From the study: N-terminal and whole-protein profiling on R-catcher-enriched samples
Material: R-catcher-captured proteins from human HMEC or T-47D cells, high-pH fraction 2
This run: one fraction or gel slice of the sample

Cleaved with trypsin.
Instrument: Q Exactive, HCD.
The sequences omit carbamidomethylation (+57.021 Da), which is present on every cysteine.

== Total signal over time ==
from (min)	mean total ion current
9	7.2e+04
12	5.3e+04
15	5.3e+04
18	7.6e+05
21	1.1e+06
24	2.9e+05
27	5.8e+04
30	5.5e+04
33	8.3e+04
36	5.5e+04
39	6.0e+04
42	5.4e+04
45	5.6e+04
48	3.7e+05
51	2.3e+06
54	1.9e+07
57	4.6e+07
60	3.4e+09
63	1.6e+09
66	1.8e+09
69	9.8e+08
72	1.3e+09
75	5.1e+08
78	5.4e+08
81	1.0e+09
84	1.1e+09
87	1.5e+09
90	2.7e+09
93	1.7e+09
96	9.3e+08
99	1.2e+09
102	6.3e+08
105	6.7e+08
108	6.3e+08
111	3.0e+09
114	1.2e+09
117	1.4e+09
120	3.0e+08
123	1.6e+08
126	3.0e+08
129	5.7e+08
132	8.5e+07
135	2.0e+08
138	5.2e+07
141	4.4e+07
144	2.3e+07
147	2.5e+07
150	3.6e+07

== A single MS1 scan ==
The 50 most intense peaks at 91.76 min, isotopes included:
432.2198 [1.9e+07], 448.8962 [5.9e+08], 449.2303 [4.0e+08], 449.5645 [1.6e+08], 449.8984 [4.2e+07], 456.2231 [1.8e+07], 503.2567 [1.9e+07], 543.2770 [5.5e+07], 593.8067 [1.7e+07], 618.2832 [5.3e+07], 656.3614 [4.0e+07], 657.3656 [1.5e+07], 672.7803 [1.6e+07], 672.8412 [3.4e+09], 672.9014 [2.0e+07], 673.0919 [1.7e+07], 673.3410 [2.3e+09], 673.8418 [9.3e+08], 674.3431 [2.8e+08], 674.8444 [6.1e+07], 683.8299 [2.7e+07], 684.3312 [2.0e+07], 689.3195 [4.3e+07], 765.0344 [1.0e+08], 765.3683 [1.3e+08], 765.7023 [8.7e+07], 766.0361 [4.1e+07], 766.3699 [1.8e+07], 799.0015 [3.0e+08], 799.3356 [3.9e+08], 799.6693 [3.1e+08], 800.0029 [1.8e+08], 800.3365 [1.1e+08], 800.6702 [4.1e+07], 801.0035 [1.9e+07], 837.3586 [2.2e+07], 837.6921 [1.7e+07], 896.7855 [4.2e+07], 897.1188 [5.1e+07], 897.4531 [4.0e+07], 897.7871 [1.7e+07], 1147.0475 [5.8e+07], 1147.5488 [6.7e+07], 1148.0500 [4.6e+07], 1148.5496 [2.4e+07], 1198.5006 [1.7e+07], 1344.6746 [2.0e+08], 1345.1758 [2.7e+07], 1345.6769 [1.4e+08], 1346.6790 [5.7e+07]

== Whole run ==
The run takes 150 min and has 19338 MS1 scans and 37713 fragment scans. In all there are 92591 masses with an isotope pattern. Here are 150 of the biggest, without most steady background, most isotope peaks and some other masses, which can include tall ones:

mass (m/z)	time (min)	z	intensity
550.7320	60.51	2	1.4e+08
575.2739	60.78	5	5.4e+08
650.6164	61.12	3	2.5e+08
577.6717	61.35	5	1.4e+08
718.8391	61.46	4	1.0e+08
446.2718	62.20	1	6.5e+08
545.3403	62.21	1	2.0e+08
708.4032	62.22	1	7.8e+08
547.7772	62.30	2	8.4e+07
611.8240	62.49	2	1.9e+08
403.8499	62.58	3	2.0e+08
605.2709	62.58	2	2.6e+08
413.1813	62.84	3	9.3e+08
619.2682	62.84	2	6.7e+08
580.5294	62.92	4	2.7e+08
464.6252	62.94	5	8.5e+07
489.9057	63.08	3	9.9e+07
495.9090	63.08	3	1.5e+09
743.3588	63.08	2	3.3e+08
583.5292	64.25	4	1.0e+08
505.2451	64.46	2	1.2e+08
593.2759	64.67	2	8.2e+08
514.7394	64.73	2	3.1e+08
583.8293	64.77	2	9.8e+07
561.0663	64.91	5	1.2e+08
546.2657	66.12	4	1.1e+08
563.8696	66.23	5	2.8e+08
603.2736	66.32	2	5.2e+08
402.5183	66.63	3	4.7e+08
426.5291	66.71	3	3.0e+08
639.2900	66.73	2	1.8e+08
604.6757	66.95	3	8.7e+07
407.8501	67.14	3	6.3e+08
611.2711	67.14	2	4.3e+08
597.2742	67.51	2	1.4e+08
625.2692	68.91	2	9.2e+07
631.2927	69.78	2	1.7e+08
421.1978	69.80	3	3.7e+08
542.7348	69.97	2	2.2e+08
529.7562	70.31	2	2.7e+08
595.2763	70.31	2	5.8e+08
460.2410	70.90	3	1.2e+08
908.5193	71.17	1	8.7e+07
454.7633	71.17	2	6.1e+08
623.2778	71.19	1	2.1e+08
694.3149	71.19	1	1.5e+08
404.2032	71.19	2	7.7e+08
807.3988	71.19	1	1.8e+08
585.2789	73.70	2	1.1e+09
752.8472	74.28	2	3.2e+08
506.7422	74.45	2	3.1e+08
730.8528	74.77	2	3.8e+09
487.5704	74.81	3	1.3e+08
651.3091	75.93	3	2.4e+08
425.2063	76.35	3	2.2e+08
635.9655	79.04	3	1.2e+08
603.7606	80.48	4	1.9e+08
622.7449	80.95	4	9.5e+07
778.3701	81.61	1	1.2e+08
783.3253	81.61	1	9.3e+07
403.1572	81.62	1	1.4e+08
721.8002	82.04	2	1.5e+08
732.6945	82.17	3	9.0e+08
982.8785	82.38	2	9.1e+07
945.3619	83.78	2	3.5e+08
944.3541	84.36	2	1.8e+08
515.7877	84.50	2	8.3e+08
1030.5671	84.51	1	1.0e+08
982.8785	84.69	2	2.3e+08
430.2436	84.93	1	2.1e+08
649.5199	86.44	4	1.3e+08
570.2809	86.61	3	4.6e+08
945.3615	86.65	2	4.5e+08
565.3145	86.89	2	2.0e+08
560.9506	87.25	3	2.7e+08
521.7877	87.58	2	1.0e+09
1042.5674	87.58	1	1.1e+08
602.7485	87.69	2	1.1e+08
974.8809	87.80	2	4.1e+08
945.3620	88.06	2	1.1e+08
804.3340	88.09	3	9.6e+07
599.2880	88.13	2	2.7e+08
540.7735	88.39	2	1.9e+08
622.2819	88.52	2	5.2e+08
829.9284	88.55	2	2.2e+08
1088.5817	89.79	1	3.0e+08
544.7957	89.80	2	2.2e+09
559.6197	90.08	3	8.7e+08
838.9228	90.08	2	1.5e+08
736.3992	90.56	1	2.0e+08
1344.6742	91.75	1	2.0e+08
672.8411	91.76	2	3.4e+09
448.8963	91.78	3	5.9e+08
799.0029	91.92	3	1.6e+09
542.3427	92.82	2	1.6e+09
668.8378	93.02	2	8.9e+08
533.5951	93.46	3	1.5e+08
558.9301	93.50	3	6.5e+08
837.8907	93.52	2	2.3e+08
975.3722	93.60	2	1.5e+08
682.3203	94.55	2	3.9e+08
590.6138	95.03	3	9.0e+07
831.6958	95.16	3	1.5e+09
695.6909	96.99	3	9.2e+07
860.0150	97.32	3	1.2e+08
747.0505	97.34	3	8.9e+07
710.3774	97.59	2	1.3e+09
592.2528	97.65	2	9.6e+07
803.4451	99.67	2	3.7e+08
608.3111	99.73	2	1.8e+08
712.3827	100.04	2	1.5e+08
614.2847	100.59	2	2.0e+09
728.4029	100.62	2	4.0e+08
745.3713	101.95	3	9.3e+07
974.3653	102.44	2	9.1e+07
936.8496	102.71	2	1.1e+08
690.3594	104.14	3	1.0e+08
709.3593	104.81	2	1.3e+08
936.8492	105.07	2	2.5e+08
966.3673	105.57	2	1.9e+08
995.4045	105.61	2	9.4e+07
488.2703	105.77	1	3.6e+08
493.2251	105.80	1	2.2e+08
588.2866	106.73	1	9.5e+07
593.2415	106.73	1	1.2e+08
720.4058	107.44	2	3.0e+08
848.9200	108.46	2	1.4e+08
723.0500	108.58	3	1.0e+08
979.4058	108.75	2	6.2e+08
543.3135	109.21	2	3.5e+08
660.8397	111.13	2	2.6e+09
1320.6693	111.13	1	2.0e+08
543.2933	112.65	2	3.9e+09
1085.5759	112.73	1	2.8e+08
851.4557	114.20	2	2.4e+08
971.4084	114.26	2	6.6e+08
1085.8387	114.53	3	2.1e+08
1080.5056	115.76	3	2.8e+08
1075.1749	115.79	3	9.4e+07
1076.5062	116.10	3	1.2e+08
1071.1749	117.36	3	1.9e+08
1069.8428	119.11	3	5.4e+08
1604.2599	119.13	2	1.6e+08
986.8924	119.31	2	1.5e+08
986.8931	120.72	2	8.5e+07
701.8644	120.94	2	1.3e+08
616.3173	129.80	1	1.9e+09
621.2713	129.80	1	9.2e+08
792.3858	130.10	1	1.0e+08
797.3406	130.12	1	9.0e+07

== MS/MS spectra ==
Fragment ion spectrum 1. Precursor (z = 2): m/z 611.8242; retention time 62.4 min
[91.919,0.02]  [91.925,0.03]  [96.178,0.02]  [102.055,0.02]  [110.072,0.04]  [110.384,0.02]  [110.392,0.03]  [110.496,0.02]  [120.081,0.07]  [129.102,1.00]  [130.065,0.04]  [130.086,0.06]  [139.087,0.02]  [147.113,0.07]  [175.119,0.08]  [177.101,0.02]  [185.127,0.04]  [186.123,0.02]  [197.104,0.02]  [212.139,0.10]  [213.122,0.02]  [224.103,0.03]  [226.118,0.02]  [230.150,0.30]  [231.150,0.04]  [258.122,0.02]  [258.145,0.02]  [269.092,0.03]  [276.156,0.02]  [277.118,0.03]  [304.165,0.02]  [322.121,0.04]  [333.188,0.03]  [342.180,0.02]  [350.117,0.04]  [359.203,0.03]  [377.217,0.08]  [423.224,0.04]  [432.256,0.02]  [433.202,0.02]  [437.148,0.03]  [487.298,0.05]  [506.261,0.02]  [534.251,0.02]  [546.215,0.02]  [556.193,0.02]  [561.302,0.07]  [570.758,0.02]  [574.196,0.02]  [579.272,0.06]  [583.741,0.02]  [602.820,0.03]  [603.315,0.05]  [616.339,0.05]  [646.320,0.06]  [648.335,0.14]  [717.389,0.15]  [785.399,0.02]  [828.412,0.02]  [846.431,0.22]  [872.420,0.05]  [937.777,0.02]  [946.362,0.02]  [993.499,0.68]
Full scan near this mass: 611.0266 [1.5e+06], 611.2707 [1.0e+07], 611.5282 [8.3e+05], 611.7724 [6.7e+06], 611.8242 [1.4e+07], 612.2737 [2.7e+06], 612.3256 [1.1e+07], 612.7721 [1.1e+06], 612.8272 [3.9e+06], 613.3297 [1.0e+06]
Ranked matches:
- TKFETEQALR (prob. 99%)
Assigned peaks: 102.055 is imm. E, 120.081 is imm. F, 175.119 is y(1), 185.127 is AL internal, 212.139 is b(2)-H2O, 213.122 is b(2)-NH3, 230.150 is b(2), 277.118 is FE internal, 377.217 is b(3), 487.298 is y(4), 506.261 is b(4), 561.302 is y(9)++, 602.820 is parent-H2O++, 603.315 is parent-NH3++, 616.339 is y(5), 717.389 is y(6), 846.431 is y(7), 993.499 is y(8)

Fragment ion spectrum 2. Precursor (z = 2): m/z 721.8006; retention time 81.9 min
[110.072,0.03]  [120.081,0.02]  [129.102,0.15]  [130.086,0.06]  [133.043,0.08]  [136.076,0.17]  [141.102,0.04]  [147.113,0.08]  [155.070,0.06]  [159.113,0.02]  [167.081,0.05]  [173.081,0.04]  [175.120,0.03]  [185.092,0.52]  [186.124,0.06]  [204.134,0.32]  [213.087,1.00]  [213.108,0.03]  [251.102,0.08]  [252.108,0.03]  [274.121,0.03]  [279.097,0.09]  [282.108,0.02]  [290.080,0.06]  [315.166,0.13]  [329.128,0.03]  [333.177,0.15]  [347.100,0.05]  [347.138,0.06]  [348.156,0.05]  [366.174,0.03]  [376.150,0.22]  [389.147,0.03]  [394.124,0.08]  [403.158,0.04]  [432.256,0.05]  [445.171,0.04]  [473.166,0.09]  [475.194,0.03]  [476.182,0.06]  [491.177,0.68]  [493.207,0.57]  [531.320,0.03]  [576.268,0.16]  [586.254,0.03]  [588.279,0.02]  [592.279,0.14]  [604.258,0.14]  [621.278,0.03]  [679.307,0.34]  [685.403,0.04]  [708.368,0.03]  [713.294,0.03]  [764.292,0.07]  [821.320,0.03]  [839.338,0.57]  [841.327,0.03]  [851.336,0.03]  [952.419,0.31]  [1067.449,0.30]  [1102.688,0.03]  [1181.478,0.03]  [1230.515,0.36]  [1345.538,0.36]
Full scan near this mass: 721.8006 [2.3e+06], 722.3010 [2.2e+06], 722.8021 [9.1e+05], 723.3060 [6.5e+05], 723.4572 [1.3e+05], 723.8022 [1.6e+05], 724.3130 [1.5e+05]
Ranked matches:
- PDYDLCSVCEGK (prob. 99%)
Assigned peaks: 129.102 is y(1)-H2O, 130.086 is y(1)-NH3, 133.043 is imm. C(cam), 136.076 is imm. Y, 147.113 is y(1), 185.092 is a(2), 186.124 is y(2)-H2O, 204.134 is y(2), 213.087 is b(2), 251.102 is DY-CO internal, 274.121 is LC internal, 279.097 is DY internal, 290.080 is CE internal, 315.166 is y(3)-H2O, 329.128 is CSV-H2O internal, 333.177 is y(3), 347.100 is CEG internal, 347.138 is CSV internal, 348.156 is a(3), 376.150 is b(3), 389.147 is DLC internal, 394.124 is DYD internal, 473.166 is b(4)-H2O, 475.194 is y(4)-H2O, 476.182 is y(4)-NH3, 491.177 is b(4), 493.207 is y(4), 576.268 is a(5), 586.254 is b(5)-H2O, 592.279 is y(5), 604.258 is b(5), 679.307 is y(6), 764.292 is b(6), 821.320 is y(7)-H2O, 839.338 is y(7), 952.419 is y(8), 1067.449 is y(9), 1230.515 is y(10), 1345.538 is y(11)

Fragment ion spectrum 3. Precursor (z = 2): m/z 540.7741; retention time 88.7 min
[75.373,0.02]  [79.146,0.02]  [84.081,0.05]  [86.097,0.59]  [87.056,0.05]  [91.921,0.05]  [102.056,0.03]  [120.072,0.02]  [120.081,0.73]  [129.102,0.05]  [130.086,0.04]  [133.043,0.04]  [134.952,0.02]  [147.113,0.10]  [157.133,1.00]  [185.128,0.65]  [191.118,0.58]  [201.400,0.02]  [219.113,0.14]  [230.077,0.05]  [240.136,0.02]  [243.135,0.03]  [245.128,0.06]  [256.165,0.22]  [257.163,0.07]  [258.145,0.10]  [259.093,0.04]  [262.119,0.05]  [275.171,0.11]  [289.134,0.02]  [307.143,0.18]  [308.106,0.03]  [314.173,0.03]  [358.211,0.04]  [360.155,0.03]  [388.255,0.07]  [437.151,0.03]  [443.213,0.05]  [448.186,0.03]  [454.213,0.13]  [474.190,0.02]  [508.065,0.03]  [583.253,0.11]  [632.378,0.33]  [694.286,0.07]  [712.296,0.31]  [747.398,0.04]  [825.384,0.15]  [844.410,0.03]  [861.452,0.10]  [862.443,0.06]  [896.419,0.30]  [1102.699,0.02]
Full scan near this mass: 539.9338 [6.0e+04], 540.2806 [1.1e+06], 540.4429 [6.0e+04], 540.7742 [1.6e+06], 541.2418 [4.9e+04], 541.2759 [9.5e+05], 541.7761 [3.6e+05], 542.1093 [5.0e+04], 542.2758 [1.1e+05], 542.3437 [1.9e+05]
Ranked matches:
- ALAIEEFCK (prob. 99%)
Assigned peaks: 84.081 is imm. K-NH3, 86.097 is imm. L/I, 102.056 is imm. E, 120.081 is imm. F, 129.102 is y(1)-H2O, 130.086 is y(1)-NH3, 133.043 is imm. C(cam), 147.113 is y(1), 157.133 is a(2), 185.128 is b(2), 243.135 is IE internal, 256.165 is b(3), 259.093 is EE internal, 289.134 is y(2)-H2O, 307.143 is y(2), 308.106 is FC internal, 314.173 is AIE internal, 437.151 is EFC internal, 443.213 is AIEE internal, 454.213 is y(3), 583.253 is y(4), 694.286 is y(5)-H2O, 712.296 is y(5), 825.384 is y(6), 896.419 is y(7)

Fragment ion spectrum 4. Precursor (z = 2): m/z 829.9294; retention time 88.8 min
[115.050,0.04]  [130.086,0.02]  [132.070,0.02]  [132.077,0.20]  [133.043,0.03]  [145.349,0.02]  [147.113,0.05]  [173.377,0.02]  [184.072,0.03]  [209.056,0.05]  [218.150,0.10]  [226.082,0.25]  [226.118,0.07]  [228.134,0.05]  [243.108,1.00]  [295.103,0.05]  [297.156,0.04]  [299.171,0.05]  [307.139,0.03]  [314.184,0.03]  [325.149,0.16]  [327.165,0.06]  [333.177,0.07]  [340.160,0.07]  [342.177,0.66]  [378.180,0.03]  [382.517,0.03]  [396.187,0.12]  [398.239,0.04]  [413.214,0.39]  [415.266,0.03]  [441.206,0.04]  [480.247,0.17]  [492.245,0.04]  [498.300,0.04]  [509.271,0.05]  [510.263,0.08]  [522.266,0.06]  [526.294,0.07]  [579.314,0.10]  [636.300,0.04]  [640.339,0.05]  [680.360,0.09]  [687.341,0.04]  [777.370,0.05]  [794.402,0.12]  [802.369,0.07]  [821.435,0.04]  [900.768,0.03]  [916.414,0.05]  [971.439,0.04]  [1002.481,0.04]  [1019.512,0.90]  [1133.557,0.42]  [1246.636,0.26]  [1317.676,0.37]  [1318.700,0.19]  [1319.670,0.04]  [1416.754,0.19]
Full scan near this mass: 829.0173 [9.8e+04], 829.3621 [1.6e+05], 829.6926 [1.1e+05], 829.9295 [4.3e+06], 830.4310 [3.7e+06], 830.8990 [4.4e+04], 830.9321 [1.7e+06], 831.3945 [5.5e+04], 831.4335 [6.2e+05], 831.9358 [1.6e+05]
Ranked matches:
- NQVALNPQNTVFDAK (prob. 99%)
Assigned peaks: 130.086 is y(1)-NH3, 147.113 is y(1), 218.150 is y(2), 226.082 is b(2)-NH3, 226.118 is PQ internal, 228.134 is QV internal, 243.108 is b(2), 299.171 is QVA internal, 314.184 is a(3), 325.149 is b(3)-NH3, 333.177 is y(3), 340.160 is NPQ internal, 342.177 is b(3), 396.187 is b(4)-NH3, 398.239 is VALN internal, 413.214 is b(4), 441.206 is PQNT internal, 480.247 is y(4), 498.300 is a(5), 509.271 is b(5)-NH3, 510.263 is y(9)++, 526.294 is b(5), 579.314 is y(5), 640.339 is b(6), 680.360 is y(6), 687.341 is PQNTVF internal, 777.370 is y(7)-NH3, 794.402 is y(7), 1002.481 is y(9)-NH3, 1019.512 is y(9), 1133.557 is y(10), 1246.636 is y(11), 1317.676 is y(12), 1416.754 is y(13)

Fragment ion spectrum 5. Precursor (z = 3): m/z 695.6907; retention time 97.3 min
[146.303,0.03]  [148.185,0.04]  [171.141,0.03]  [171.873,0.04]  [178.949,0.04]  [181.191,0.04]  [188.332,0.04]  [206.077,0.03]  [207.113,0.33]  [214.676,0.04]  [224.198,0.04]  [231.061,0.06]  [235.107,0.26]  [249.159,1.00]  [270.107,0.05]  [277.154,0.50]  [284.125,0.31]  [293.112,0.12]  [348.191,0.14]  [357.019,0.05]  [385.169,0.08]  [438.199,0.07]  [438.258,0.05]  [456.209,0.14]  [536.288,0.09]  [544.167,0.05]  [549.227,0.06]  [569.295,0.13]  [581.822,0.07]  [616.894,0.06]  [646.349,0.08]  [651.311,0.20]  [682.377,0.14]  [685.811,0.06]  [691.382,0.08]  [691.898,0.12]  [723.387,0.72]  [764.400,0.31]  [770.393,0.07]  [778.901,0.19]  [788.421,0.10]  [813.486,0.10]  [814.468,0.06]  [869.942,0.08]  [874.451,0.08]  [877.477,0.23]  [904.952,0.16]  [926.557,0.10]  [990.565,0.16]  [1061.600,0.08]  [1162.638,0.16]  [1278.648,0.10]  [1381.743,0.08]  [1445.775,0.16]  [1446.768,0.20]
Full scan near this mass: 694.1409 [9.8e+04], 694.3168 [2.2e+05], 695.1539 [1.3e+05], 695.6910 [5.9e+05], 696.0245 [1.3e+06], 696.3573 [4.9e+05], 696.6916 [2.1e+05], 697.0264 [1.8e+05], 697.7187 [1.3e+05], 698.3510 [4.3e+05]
Ranked matches:
- LYAYEPADTALLLDNM(+15.99)KK (prob. 99%)
Assigned peaks: 207.113 is YA-CO internal, 235.107 is YA internal, 249.159 is a(2), 277.154 is b(2), 284.125 is PAD internal, 293.112 is YE internal, 348.191 is b(3), 385.169 is PADT internal, 456.209 is PADTA internal, 536.288 is y(4), 569.295 is PADTAL internal, 581.822 is y(10)++, 651.311 is y(5), 691.382 is y(13)-CH4SO++, 723.387 is y(13)++, 764.400 is y(6), 778.901 is y(14)-H2O++, 813.486 is y(7)-CH4SO, 877.477 is y(7), 904.952 is y(16)++, 990.565 is y(8), 1061.600 is y(9), 1162.638 is y(10), 1445.775 is y(13), 1446.768 is y(13) isotope

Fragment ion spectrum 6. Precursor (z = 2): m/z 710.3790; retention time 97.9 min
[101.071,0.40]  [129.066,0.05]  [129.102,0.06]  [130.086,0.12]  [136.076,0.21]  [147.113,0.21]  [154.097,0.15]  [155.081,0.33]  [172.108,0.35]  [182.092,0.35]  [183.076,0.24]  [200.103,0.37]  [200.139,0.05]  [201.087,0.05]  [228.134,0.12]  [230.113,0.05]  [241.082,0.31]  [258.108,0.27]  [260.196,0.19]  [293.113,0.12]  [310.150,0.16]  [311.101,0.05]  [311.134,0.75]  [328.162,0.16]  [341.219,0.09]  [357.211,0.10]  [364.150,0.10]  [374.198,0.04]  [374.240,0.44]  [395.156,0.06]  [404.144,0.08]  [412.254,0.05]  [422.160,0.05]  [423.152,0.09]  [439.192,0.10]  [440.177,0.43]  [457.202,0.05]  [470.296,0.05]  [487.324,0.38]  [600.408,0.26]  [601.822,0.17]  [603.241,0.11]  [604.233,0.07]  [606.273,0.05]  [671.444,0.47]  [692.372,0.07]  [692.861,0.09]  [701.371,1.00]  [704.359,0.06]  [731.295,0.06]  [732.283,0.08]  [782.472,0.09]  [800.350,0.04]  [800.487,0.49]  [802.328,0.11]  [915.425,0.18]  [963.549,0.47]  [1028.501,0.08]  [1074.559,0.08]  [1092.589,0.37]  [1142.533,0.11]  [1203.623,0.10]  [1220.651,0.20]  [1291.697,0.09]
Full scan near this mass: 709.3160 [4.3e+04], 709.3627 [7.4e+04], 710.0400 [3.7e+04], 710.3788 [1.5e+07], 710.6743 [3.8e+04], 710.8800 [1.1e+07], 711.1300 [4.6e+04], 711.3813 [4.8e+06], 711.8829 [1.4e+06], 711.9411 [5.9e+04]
Ranked matches:
- QAQEYEALLNIK (prob. 99%)
Assigned peaks: 101.071 is a(1), 129.102 is y(1)-H2O, 130.086 is y(1)-NH3, 136.076 is imm. Y, 147.113 is y(1), 172.108 is a(2), 182.092 is b(2)-H2O, 183.076 is b(2)-NH3, 200.103 is b(2), 200.139 is LN-CO internal, 201.087 is EA internal, 228.134 is LN internal, 230.113 is QE-CO internal, 258.108 is QE internal, 260.196 is y(2), 293.113 is EY internal, 310.150 is b(3)-H2O, 311.134 is b(3)-NH3, 328.162 is b(3), 341.219 is LLN internal, 357.211 is y(3)-NH3, 364.150 is YEA internal, 374.240 is y(3), 412.254 is ALLN internal, 439.192 is b(4)-H2O, 440.177 is b(4)-NH3, 457.202 is b(4), 470.296 is y(4)-NH3, 487.324 is y(4), 600.408 is y(5), 601.822 is y(10)-H2O++, 603.241 is b(5)-NH3, 671.444 is y(6), 701.371 is parent-H2O++, 731.295 is b(6)-H2O, 732.283 is b(6)-NH3, 782.472 is y(7)-H2O, 800.487 is y(7), 802.328 is b(7)-H2O, 915.425 is b(8)-H2O, 963.549 is y(8), 1028.501 is b(9)-H2O, 1092.589 is y(9), 1203.623 is y(10)-NH3, 1220.651 is y(10), 1291.697 is y(11)

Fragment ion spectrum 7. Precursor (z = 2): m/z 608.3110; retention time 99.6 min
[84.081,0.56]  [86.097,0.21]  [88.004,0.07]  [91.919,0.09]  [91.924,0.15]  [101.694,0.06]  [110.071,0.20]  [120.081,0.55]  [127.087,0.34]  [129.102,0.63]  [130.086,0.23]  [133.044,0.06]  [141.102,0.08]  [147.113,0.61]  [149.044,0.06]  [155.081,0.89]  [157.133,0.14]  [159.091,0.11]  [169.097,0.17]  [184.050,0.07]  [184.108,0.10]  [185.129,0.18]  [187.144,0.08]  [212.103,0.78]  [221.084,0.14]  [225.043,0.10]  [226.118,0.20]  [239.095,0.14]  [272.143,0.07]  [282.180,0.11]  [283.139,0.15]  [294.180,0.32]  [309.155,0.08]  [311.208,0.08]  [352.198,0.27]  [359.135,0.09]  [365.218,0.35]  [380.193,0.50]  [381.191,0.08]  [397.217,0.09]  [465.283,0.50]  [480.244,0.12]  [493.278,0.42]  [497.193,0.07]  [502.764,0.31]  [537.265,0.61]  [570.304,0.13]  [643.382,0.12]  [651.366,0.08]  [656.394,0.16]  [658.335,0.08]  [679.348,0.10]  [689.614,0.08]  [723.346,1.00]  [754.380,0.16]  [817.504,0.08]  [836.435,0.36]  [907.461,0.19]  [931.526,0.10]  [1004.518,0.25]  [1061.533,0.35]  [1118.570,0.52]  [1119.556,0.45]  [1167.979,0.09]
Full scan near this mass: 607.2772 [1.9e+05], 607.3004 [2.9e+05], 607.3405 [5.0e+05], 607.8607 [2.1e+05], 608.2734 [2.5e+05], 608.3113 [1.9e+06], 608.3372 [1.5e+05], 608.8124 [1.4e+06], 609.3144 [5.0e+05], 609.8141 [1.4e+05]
Ranked matches:
- PGGPALWGDAFK (prob. 99%)
Assigned peaks: 84.081 is imm. K-NH3, 86.097 is imm. L/I, 120.081 is imm. F, 127.087 is a(2), 129.102 is y(1)-H2O, 130.086 is y(1)-NH3, 141.102 is PA-CO internal, 147.113 is y(1), 155.081 is b(2), 157.133 is AL-CO internal, 159.091 is imm. W, 169.097 is PA internal, 184.108 is a(3), 185.129 is AL internal, 212.103 is b(3), 226.118 is GPA internal, 282.180 is PAL internal, 283.139 is GGPA internal, 294.180 is y(2), 309.155 is b(4), 352.198 is a(5), 359.135 is WGD internal, 365.218 is y(3), 380.193 is b(5), 465.283 is a(6), 480.244 is y(4), 493.278 is b(6), 502.764 is y(9)++, 537.265 is y(5), 679.348 is b(7), 723.346 is y(6), 836.435 is y(7), 907.461 is y(8), 1004.518 is y(9), 1061.533 is y(10), 1118.570 is y(11)

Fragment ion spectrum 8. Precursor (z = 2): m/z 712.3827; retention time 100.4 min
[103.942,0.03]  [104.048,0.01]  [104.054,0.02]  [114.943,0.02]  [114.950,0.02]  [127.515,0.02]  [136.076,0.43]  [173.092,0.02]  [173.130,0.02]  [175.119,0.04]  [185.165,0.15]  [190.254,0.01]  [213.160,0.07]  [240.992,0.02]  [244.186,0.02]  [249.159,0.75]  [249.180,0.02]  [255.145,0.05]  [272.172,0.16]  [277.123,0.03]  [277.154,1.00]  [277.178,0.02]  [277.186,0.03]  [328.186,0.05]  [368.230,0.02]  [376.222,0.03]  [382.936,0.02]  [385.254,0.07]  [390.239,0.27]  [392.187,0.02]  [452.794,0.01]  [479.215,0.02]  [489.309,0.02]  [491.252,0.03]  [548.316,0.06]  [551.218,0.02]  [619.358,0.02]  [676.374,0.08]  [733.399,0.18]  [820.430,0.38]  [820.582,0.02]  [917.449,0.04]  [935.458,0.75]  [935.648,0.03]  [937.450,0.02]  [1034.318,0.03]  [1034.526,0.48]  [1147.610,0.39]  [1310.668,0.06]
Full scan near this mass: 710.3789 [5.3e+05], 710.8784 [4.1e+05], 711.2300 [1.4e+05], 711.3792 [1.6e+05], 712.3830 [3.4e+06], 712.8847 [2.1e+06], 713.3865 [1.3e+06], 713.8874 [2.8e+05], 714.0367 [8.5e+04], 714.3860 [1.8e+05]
Ranked matches:
- IYLVDSGGAYLPR (prob. 99%)
Assigned peaks: 136.076 is imm. Y, 175.119 is y(1), 185.165 is LV-CO internal, 213.160 is LV internal, 249.159 is a(2), 255.145 is y(2)-NH3, 272.172 is y(2), 277.154 is b(2), 328.186 is LVD internal, 368.230 is y(3)-NH3, 376.222 is YLV internal, 385.254 is y(3), 390.239 is b(3), 489.309 is b(4), 491.252 is YLVD internal, 548.316 is y(4), 619.358 is y(5), 676.374 is y(6), 733.399 is y(7), 820.430 is y(8), 917.449 is y(9)-H2O, 935.458 is y(9), 1034.526 is y(10), 1147.610 is y(11), 1310.668 is y(12)

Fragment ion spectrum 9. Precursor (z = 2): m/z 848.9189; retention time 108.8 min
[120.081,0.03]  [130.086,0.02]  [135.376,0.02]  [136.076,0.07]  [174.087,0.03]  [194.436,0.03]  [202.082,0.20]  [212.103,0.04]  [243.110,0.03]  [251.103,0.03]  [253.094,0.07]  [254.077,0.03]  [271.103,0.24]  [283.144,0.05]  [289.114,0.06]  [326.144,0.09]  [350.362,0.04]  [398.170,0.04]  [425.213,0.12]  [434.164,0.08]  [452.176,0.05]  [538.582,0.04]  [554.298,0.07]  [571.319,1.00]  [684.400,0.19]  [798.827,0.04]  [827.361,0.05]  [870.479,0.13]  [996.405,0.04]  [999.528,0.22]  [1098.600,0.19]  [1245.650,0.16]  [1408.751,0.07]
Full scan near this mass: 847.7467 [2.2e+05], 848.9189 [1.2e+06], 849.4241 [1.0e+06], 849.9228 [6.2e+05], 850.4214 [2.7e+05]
Ranked matches:
- NSSYFVEWIPNNVK (prob. 99%)
Assigned peaks: 120.081 is imm. F, 130.086 is y(1)-NH3, 136.076 is imm. Y, 174.087 is a(2), 202.082 is b(2), 212.103 is PN internal, 251.103 is SY internal, 271.103 is b(3)-H2O, 289.114 is b(3), 326.144 is PNN internal, 398.170 is SYF internal, 425.213 is PNNV internal, 434.164 is b(4)-H2O, 452.176 is b(4), 554.298 is y(5)-NH3, 571.319 is y(5), 684.400 is y(6), 827.361 is b(7), 870.479 is y(7), 996.405 is b(8)-NH3, 999.528 is y(8), 1098.600 is y(9), 1245.650 is y(10), 1408.751 is y(11)

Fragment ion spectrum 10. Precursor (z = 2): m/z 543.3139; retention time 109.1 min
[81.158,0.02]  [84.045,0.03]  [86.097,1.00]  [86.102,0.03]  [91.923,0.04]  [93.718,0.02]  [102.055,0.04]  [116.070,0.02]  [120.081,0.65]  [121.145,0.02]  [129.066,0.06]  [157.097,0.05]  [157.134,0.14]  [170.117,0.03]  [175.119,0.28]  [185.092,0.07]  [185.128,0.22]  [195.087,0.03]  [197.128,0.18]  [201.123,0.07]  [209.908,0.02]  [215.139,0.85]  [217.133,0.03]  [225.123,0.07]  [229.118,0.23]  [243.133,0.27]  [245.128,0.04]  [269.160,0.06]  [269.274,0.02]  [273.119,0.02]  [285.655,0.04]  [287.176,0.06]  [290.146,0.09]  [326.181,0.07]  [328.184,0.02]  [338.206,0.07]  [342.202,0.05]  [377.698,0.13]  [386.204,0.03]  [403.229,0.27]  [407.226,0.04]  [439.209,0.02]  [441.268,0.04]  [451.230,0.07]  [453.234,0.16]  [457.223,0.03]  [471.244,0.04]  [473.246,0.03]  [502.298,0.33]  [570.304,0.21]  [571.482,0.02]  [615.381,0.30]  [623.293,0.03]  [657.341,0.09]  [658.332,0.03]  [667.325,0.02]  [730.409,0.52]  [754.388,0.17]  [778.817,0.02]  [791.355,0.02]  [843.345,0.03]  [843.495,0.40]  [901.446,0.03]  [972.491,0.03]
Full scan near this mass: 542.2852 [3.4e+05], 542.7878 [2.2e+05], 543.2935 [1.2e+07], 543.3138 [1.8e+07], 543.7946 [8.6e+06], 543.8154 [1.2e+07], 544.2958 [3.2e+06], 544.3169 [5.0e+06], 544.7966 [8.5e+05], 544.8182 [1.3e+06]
Ranked matches:
- EIIDLVLDR (prob. 99%)
Assigned peaks: 84.045 is imm. E-H2O, 86.097 is imm. L/I, 102.055 is a(1), 175.119 is y(1), 201.123 is ID-CO internal, 215.139 is a(2), 225.123 is b(2)-H2O, 229.118 is ID internal, 243.133 is b(2), 273.119 is y(2)-NH3, 290.146 is y(2), 328.184 is DLV internal, 338.206 is b(3)-H2O, 342.202 is IID internal, 386.204 is y(3)-NH3, 403.229 is y(3), 441.268 is IDLV internal, 453.234 is b(4)-H2O, 471.244 is b(4), 502.298 is y(4), 615.381 is y(5), 730.409 is y(6), 843.495 is y(7)

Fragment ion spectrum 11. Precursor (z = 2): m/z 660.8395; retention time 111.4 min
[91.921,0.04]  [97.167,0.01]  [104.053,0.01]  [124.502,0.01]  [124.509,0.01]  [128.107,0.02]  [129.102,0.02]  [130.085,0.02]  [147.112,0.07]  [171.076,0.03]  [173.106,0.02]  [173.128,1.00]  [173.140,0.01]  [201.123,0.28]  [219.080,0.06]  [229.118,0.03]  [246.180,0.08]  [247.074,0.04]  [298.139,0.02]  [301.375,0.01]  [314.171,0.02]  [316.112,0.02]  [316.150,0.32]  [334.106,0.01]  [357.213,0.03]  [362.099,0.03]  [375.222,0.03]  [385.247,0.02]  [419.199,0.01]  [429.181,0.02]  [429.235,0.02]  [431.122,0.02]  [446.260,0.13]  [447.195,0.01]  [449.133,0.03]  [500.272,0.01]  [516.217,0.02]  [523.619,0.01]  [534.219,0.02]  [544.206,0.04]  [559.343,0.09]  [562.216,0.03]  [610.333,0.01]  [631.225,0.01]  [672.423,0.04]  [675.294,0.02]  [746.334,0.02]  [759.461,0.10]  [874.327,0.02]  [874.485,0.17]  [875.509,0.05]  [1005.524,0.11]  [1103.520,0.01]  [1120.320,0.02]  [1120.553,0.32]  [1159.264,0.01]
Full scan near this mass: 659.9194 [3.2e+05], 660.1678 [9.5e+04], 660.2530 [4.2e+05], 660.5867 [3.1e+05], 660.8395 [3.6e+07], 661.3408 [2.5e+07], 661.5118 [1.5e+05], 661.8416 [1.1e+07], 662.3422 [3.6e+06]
Ranked matches:
- SLDMDSIIAEVK (prob. 99%)
Assigned peaks: 104.053 is imm. M, 129.102 is y(1)-H2O, 130.085 is y(1)-NH3, 147.112 is y(1), 173.128 is a(2), 201.123 is b(2), 219.080 is DM-CO internal, 229.118 is LD internal, 246.180 is y(2), 247.074 is DM internal, 298.139 is b(3)-H2O, 314.171 is IAE internal, 316.150 is b(3), 334.106 is MDS internal, 357.213 is y(3)-H2O, 362.099 is DMD internal, 375.222 is y(3), 429.181 is b(4)-H2O, 429.235 is y(4)-NH3, 446.260 is y(4), 449.133 is DMDS internal, 534.219 is a(5), 544.206 is b(5)-H2O, 559.343 is y(5), 562.216 is b(5), 672.423 is y(6), 759.461 is y(7), 874.485 is y(8), 1005.524 is y(9), 1103.520 is y(10)-NH3, 1120.553 is y(10)

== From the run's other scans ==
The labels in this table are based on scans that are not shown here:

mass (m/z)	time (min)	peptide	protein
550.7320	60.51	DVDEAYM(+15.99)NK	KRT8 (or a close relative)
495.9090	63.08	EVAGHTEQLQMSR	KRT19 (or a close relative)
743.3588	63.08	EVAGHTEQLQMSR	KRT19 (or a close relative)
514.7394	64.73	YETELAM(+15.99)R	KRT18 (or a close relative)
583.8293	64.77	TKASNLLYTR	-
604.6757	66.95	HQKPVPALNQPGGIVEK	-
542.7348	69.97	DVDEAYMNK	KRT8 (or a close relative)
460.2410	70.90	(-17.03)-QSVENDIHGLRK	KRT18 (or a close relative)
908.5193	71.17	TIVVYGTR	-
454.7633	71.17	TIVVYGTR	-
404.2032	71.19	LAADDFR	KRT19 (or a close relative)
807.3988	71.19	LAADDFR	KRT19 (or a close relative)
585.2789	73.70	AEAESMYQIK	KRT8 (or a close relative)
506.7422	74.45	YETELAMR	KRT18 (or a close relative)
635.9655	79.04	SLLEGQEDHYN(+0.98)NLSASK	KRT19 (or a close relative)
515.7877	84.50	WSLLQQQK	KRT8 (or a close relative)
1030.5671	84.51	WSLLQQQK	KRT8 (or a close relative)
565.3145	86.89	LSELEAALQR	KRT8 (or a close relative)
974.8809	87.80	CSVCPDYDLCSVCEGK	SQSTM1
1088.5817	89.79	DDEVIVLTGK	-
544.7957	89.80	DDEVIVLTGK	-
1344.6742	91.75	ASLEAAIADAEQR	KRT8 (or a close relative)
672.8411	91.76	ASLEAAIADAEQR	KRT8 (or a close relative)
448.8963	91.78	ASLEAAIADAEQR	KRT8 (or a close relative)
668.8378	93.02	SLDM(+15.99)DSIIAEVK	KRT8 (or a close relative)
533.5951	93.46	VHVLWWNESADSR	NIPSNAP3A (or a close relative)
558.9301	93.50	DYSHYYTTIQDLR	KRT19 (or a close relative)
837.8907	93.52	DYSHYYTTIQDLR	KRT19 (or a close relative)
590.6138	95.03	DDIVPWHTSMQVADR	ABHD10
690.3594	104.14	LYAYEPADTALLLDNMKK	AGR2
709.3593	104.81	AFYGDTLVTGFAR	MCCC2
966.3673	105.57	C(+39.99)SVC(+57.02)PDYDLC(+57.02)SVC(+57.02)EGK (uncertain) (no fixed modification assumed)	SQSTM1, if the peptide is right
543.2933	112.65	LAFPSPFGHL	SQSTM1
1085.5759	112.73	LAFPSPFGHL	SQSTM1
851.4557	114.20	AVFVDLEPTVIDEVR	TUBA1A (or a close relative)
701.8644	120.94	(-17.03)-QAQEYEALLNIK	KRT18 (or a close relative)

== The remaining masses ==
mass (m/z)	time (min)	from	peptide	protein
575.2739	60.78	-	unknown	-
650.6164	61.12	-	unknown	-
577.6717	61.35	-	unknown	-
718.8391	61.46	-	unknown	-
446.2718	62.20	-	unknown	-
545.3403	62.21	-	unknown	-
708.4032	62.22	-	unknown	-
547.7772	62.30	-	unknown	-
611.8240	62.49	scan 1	TKFETEQALR	KRT19 (or a close relative)
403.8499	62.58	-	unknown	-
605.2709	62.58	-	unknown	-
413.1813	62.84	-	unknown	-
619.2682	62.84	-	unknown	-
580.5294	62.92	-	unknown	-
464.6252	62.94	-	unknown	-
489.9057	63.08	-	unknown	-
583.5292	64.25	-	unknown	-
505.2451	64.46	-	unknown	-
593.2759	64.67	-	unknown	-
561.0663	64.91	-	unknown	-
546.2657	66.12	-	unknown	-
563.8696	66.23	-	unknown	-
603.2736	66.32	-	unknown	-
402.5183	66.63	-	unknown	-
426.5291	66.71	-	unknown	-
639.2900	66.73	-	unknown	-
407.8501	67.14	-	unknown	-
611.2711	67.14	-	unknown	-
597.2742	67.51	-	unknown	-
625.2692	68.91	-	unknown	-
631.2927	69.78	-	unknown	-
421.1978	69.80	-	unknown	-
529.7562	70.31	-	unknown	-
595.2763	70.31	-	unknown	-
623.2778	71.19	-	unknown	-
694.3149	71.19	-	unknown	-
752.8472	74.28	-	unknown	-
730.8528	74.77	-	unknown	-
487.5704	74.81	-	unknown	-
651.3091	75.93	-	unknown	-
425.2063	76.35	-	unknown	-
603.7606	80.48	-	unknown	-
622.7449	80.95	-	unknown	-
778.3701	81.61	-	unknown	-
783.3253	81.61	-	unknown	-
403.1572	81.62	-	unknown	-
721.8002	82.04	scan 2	PDYDLCSVCEGK	SQSTM1
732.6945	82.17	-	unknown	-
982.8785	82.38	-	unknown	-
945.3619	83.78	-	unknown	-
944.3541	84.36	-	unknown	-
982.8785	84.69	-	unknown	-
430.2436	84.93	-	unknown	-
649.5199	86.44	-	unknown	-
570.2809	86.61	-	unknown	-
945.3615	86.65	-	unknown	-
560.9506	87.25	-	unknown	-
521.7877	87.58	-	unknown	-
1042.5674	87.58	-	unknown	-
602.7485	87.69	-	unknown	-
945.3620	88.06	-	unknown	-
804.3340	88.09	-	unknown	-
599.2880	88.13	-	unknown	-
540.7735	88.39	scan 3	ALAIEEFCK	ABHD10
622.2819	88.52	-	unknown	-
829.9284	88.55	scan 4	NQVALNPQNTVFDAK	HSPA1A
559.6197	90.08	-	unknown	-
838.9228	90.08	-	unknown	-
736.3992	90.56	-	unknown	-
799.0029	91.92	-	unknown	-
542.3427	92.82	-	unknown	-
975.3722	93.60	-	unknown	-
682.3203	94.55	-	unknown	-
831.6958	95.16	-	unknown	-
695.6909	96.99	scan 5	LYAYEPADTALLLDNM(+15.99)KK	AGR2
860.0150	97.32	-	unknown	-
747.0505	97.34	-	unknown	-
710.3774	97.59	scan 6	QAQEYEALLNIK	KRT18 (or a close relative)
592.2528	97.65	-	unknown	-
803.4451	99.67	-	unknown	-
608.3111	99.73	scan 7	PGGPALWGDAFK	NIPSNAP3A
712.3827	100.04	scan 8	IYLVDSGGAYLPR	MCCC2
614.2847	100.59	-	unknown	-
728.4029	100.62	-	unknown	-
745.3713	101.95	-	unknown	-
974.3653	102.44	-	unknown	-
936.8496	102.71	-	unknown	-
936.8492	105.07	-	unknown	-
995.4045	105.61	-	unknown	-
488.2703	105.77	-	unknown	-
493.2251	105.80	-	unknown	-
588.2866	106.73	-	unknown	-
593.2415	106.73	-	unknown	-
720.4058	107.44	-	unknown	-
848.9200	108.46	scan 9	NSSYFVEWIPNNVK	TUBB4B (or a close relative)
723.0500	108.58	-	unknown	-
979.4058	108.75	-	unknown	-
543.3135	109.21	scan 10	EIIDLVLDR	TUBA1A (or a close relative)
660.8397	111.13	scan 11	SLDMDSIIAEVK	KRT8 (or a close relative)
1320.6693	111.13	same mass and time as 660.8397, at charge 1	SLDMDSIIAEVK	KRT8 (or a close relative)
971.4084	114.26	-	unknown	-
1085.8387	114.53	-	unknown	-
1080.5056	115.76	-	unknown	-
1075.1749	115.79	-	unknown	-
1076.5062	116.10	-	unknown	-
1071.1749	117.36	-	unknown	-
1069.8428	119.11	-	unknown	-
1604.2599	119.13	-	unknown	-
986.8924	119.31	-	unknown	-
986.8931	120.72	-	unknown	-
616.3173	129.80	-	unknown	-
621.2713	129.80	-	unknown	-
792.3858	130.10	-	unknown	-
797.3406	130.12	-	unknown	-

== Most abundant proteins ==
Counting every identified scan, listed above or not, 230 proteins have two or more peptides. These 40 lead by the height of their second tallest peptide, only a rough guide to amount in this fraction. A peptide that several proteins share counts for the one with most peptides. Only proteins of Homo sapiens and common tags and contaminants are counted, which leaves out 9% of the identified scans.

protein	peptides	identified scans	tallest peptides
Keratin, type II cytoskeletal 8 (KRT8, P05787)	35	163	3.4e+09 2.6e+09 1.1e+09
Keratin, type I cytoskeletal 19 (KRT19, P08727)	31	71	1.5e+09 7.7e+08 6.5e+08
Sequestosome-1 (SQSTM1, Q13501)	21	139	3.9e+09 4.1e+08 1.5e+08
Keratin, type I cytoskeletal 18 (KRT18, P05783)	22	95	1.3e+09 3.1e+08 1.2e+08
Tubulin alpha-1A chain (TUBA1A, Q71U36) (or a close relative)	7	13	3.5e+08 2.4e+08 1.9e+07
Protein NipSnap homolog 3A (NIPSNAP3A, Q9UFN0)	8	14	1.8e+08 1.5e+08 8.2e+06
Methylcrotonoyl-CoA carboxylase beta chain, mitochondrial (MCCC2, Q9HCC0)	6	12	1.5e+08 1.3e+08 3.5e+06
Palmitoyl-protein thioesterase ABHD10, mitochondrial (ABHD10, Q9NUJ1)	5	16	1.9e+08 9.0e+07 6.9e+07
Heat shock 70 kDa protein 1A (HSPA1A, P0DMV8)	15	32	2.2e+08 5.8e+07 4.5e+07
Methylcrotonoyl-CoA carboxylase subunit alpha, mitochondrial (MCCC1, Q96RQ3)	8	15	4.0e+07 2.9e+07 1.6e+07
Tubulin beta-4B chain (TUBB4B, P68371) (or a close relative)	8	24	1.4e+08 2.7e+07 2.4e+07
Anterior gradient protein 2 homolog (AGR2, O95994)	11	23	1.0e+08 2.5e+07 2.1e+07
Heat shock cognate 71 kDa protein (HSPA8, P11142)	8	18	3.8e+07 2.5e+07 2.1e+06
Heterogeneous nuclear ribonucleoprotein M (HNRNPM, P52272)	5	6	4.5e+07 2.5e+07 1.1e+07
Endoplasmic reticulum chaperone BiP (HSPA5, P11021)	8	13	4.1e+07 2.4e+07 6.3e+06
Keratin, type I cytoskeletal 10 (KRT10, P13645), a common contaminant	3	4	3.3e+07 2.2e+07 7.5e+05
Acetyl-CoA carboxylase 1 (ACACA, Q13085)	16	21	3.0e+07 1.6e+07 1.4e+07
Trypsin (P00761, Sus scrofa), a common contaminant	4	4	2.5e+07 1.5e+07 7.3e+06
Streptavidin (P22629, Streptomyces avidinii), a common contaminant	7	10	7.1e+07 1.4e+07 7.9e+06
Endoplasmic reticulum resident protein 44 (ERP44, Q9BS26)	3	5	1.4e+07 1.4e+07 9.5e+05
Glutamate dehydrogenase 1, mitochondrial (GLUD1, P00367)	3	7	2.4e+07 1.0e+07 4.8e+05
Pyruvate carboxylase, mitochondrial (PC, P11498)	4	6	1.2e+07 9.5e+06 9.8e+05
Ferrochelatase, mitochondrial (FECH, P22830)	5	7	2.9e+07 8.1e+06 1.9e+06
Sortilin (SORT1, Q99523)	3	4	1.6e+07 7.3e+06 1.4e+06
Neuroblast differentiation-associated protein AHNAK (AHNAK, Q09666)	16	16	3.0e+07 6.5e+06 4.7e+06
Stress-70 protein, mitochondrial (HSPA9, P38646)	2	3	8.0e+06 6.3e+06
Keratin, type II cytoskeletal 7 (KRT7, P08729)	4	4	1.8e+07 6.2e+06 5.8e+06
Structural maintenance of chromosomes protein 4 (SMC4, Q9NTJ3)	6	8	9.9e+06 6.0e+06 4.8e+06
Cathepsin D (CTSD, P07339)	3	4	9.7e+06 5.4e+06 2.7e+05
60 kDa heat shock protein, mitochondrial (HSPD1, P10809)	4	4	6.1e+06 5.2e+06 1.6e+06
Single-stranded DNA-binding protein, mitochondrial (SSBP1, Q04837)	2	3	1.7e+07 4.5e+06
Heat shock protein HSP 90-beta (HSP90AB1, P08238)	4	7	1.2e+07 4.3e+06 3.3e+06
Large ribosomal subunit protein mL49 (MRPL49, Q13405)	3	3	9.2e+06 4.3e+06 3.0e+06
Peroxiredoxin-4 (PRDX4, Q13162)	2	2	4.6e+07 4.0e+06
Mitochondrial-processing peptidase subunit beta (PMPCB, O75439)	2	2	1.1e+07 3.9e+06
Lon protease homolog, mitochondrial (LONP1, P36776)	3	3	1.4e+07 3.6e+06 6.1e+05
Small ribosomal subunit protein uS11 (RPS14, P62263)	2	2	9.9e+06 3.6e+06
Ubiquitin carboxyl-terminal hydrolase 7 (USP7, Q93009)	6	6	5.2e+06 3.5e+06 8.6e+05
Nuclear RNA export factor 1 (NXF1, Q9UBU9)	2	3	4.8e+06 3.5e+06
Keratin, type I cytoskeletal 9 (KRT9, P35527), a common contaminant	4	6	3.6e+07 3.4e+06 1.1e+06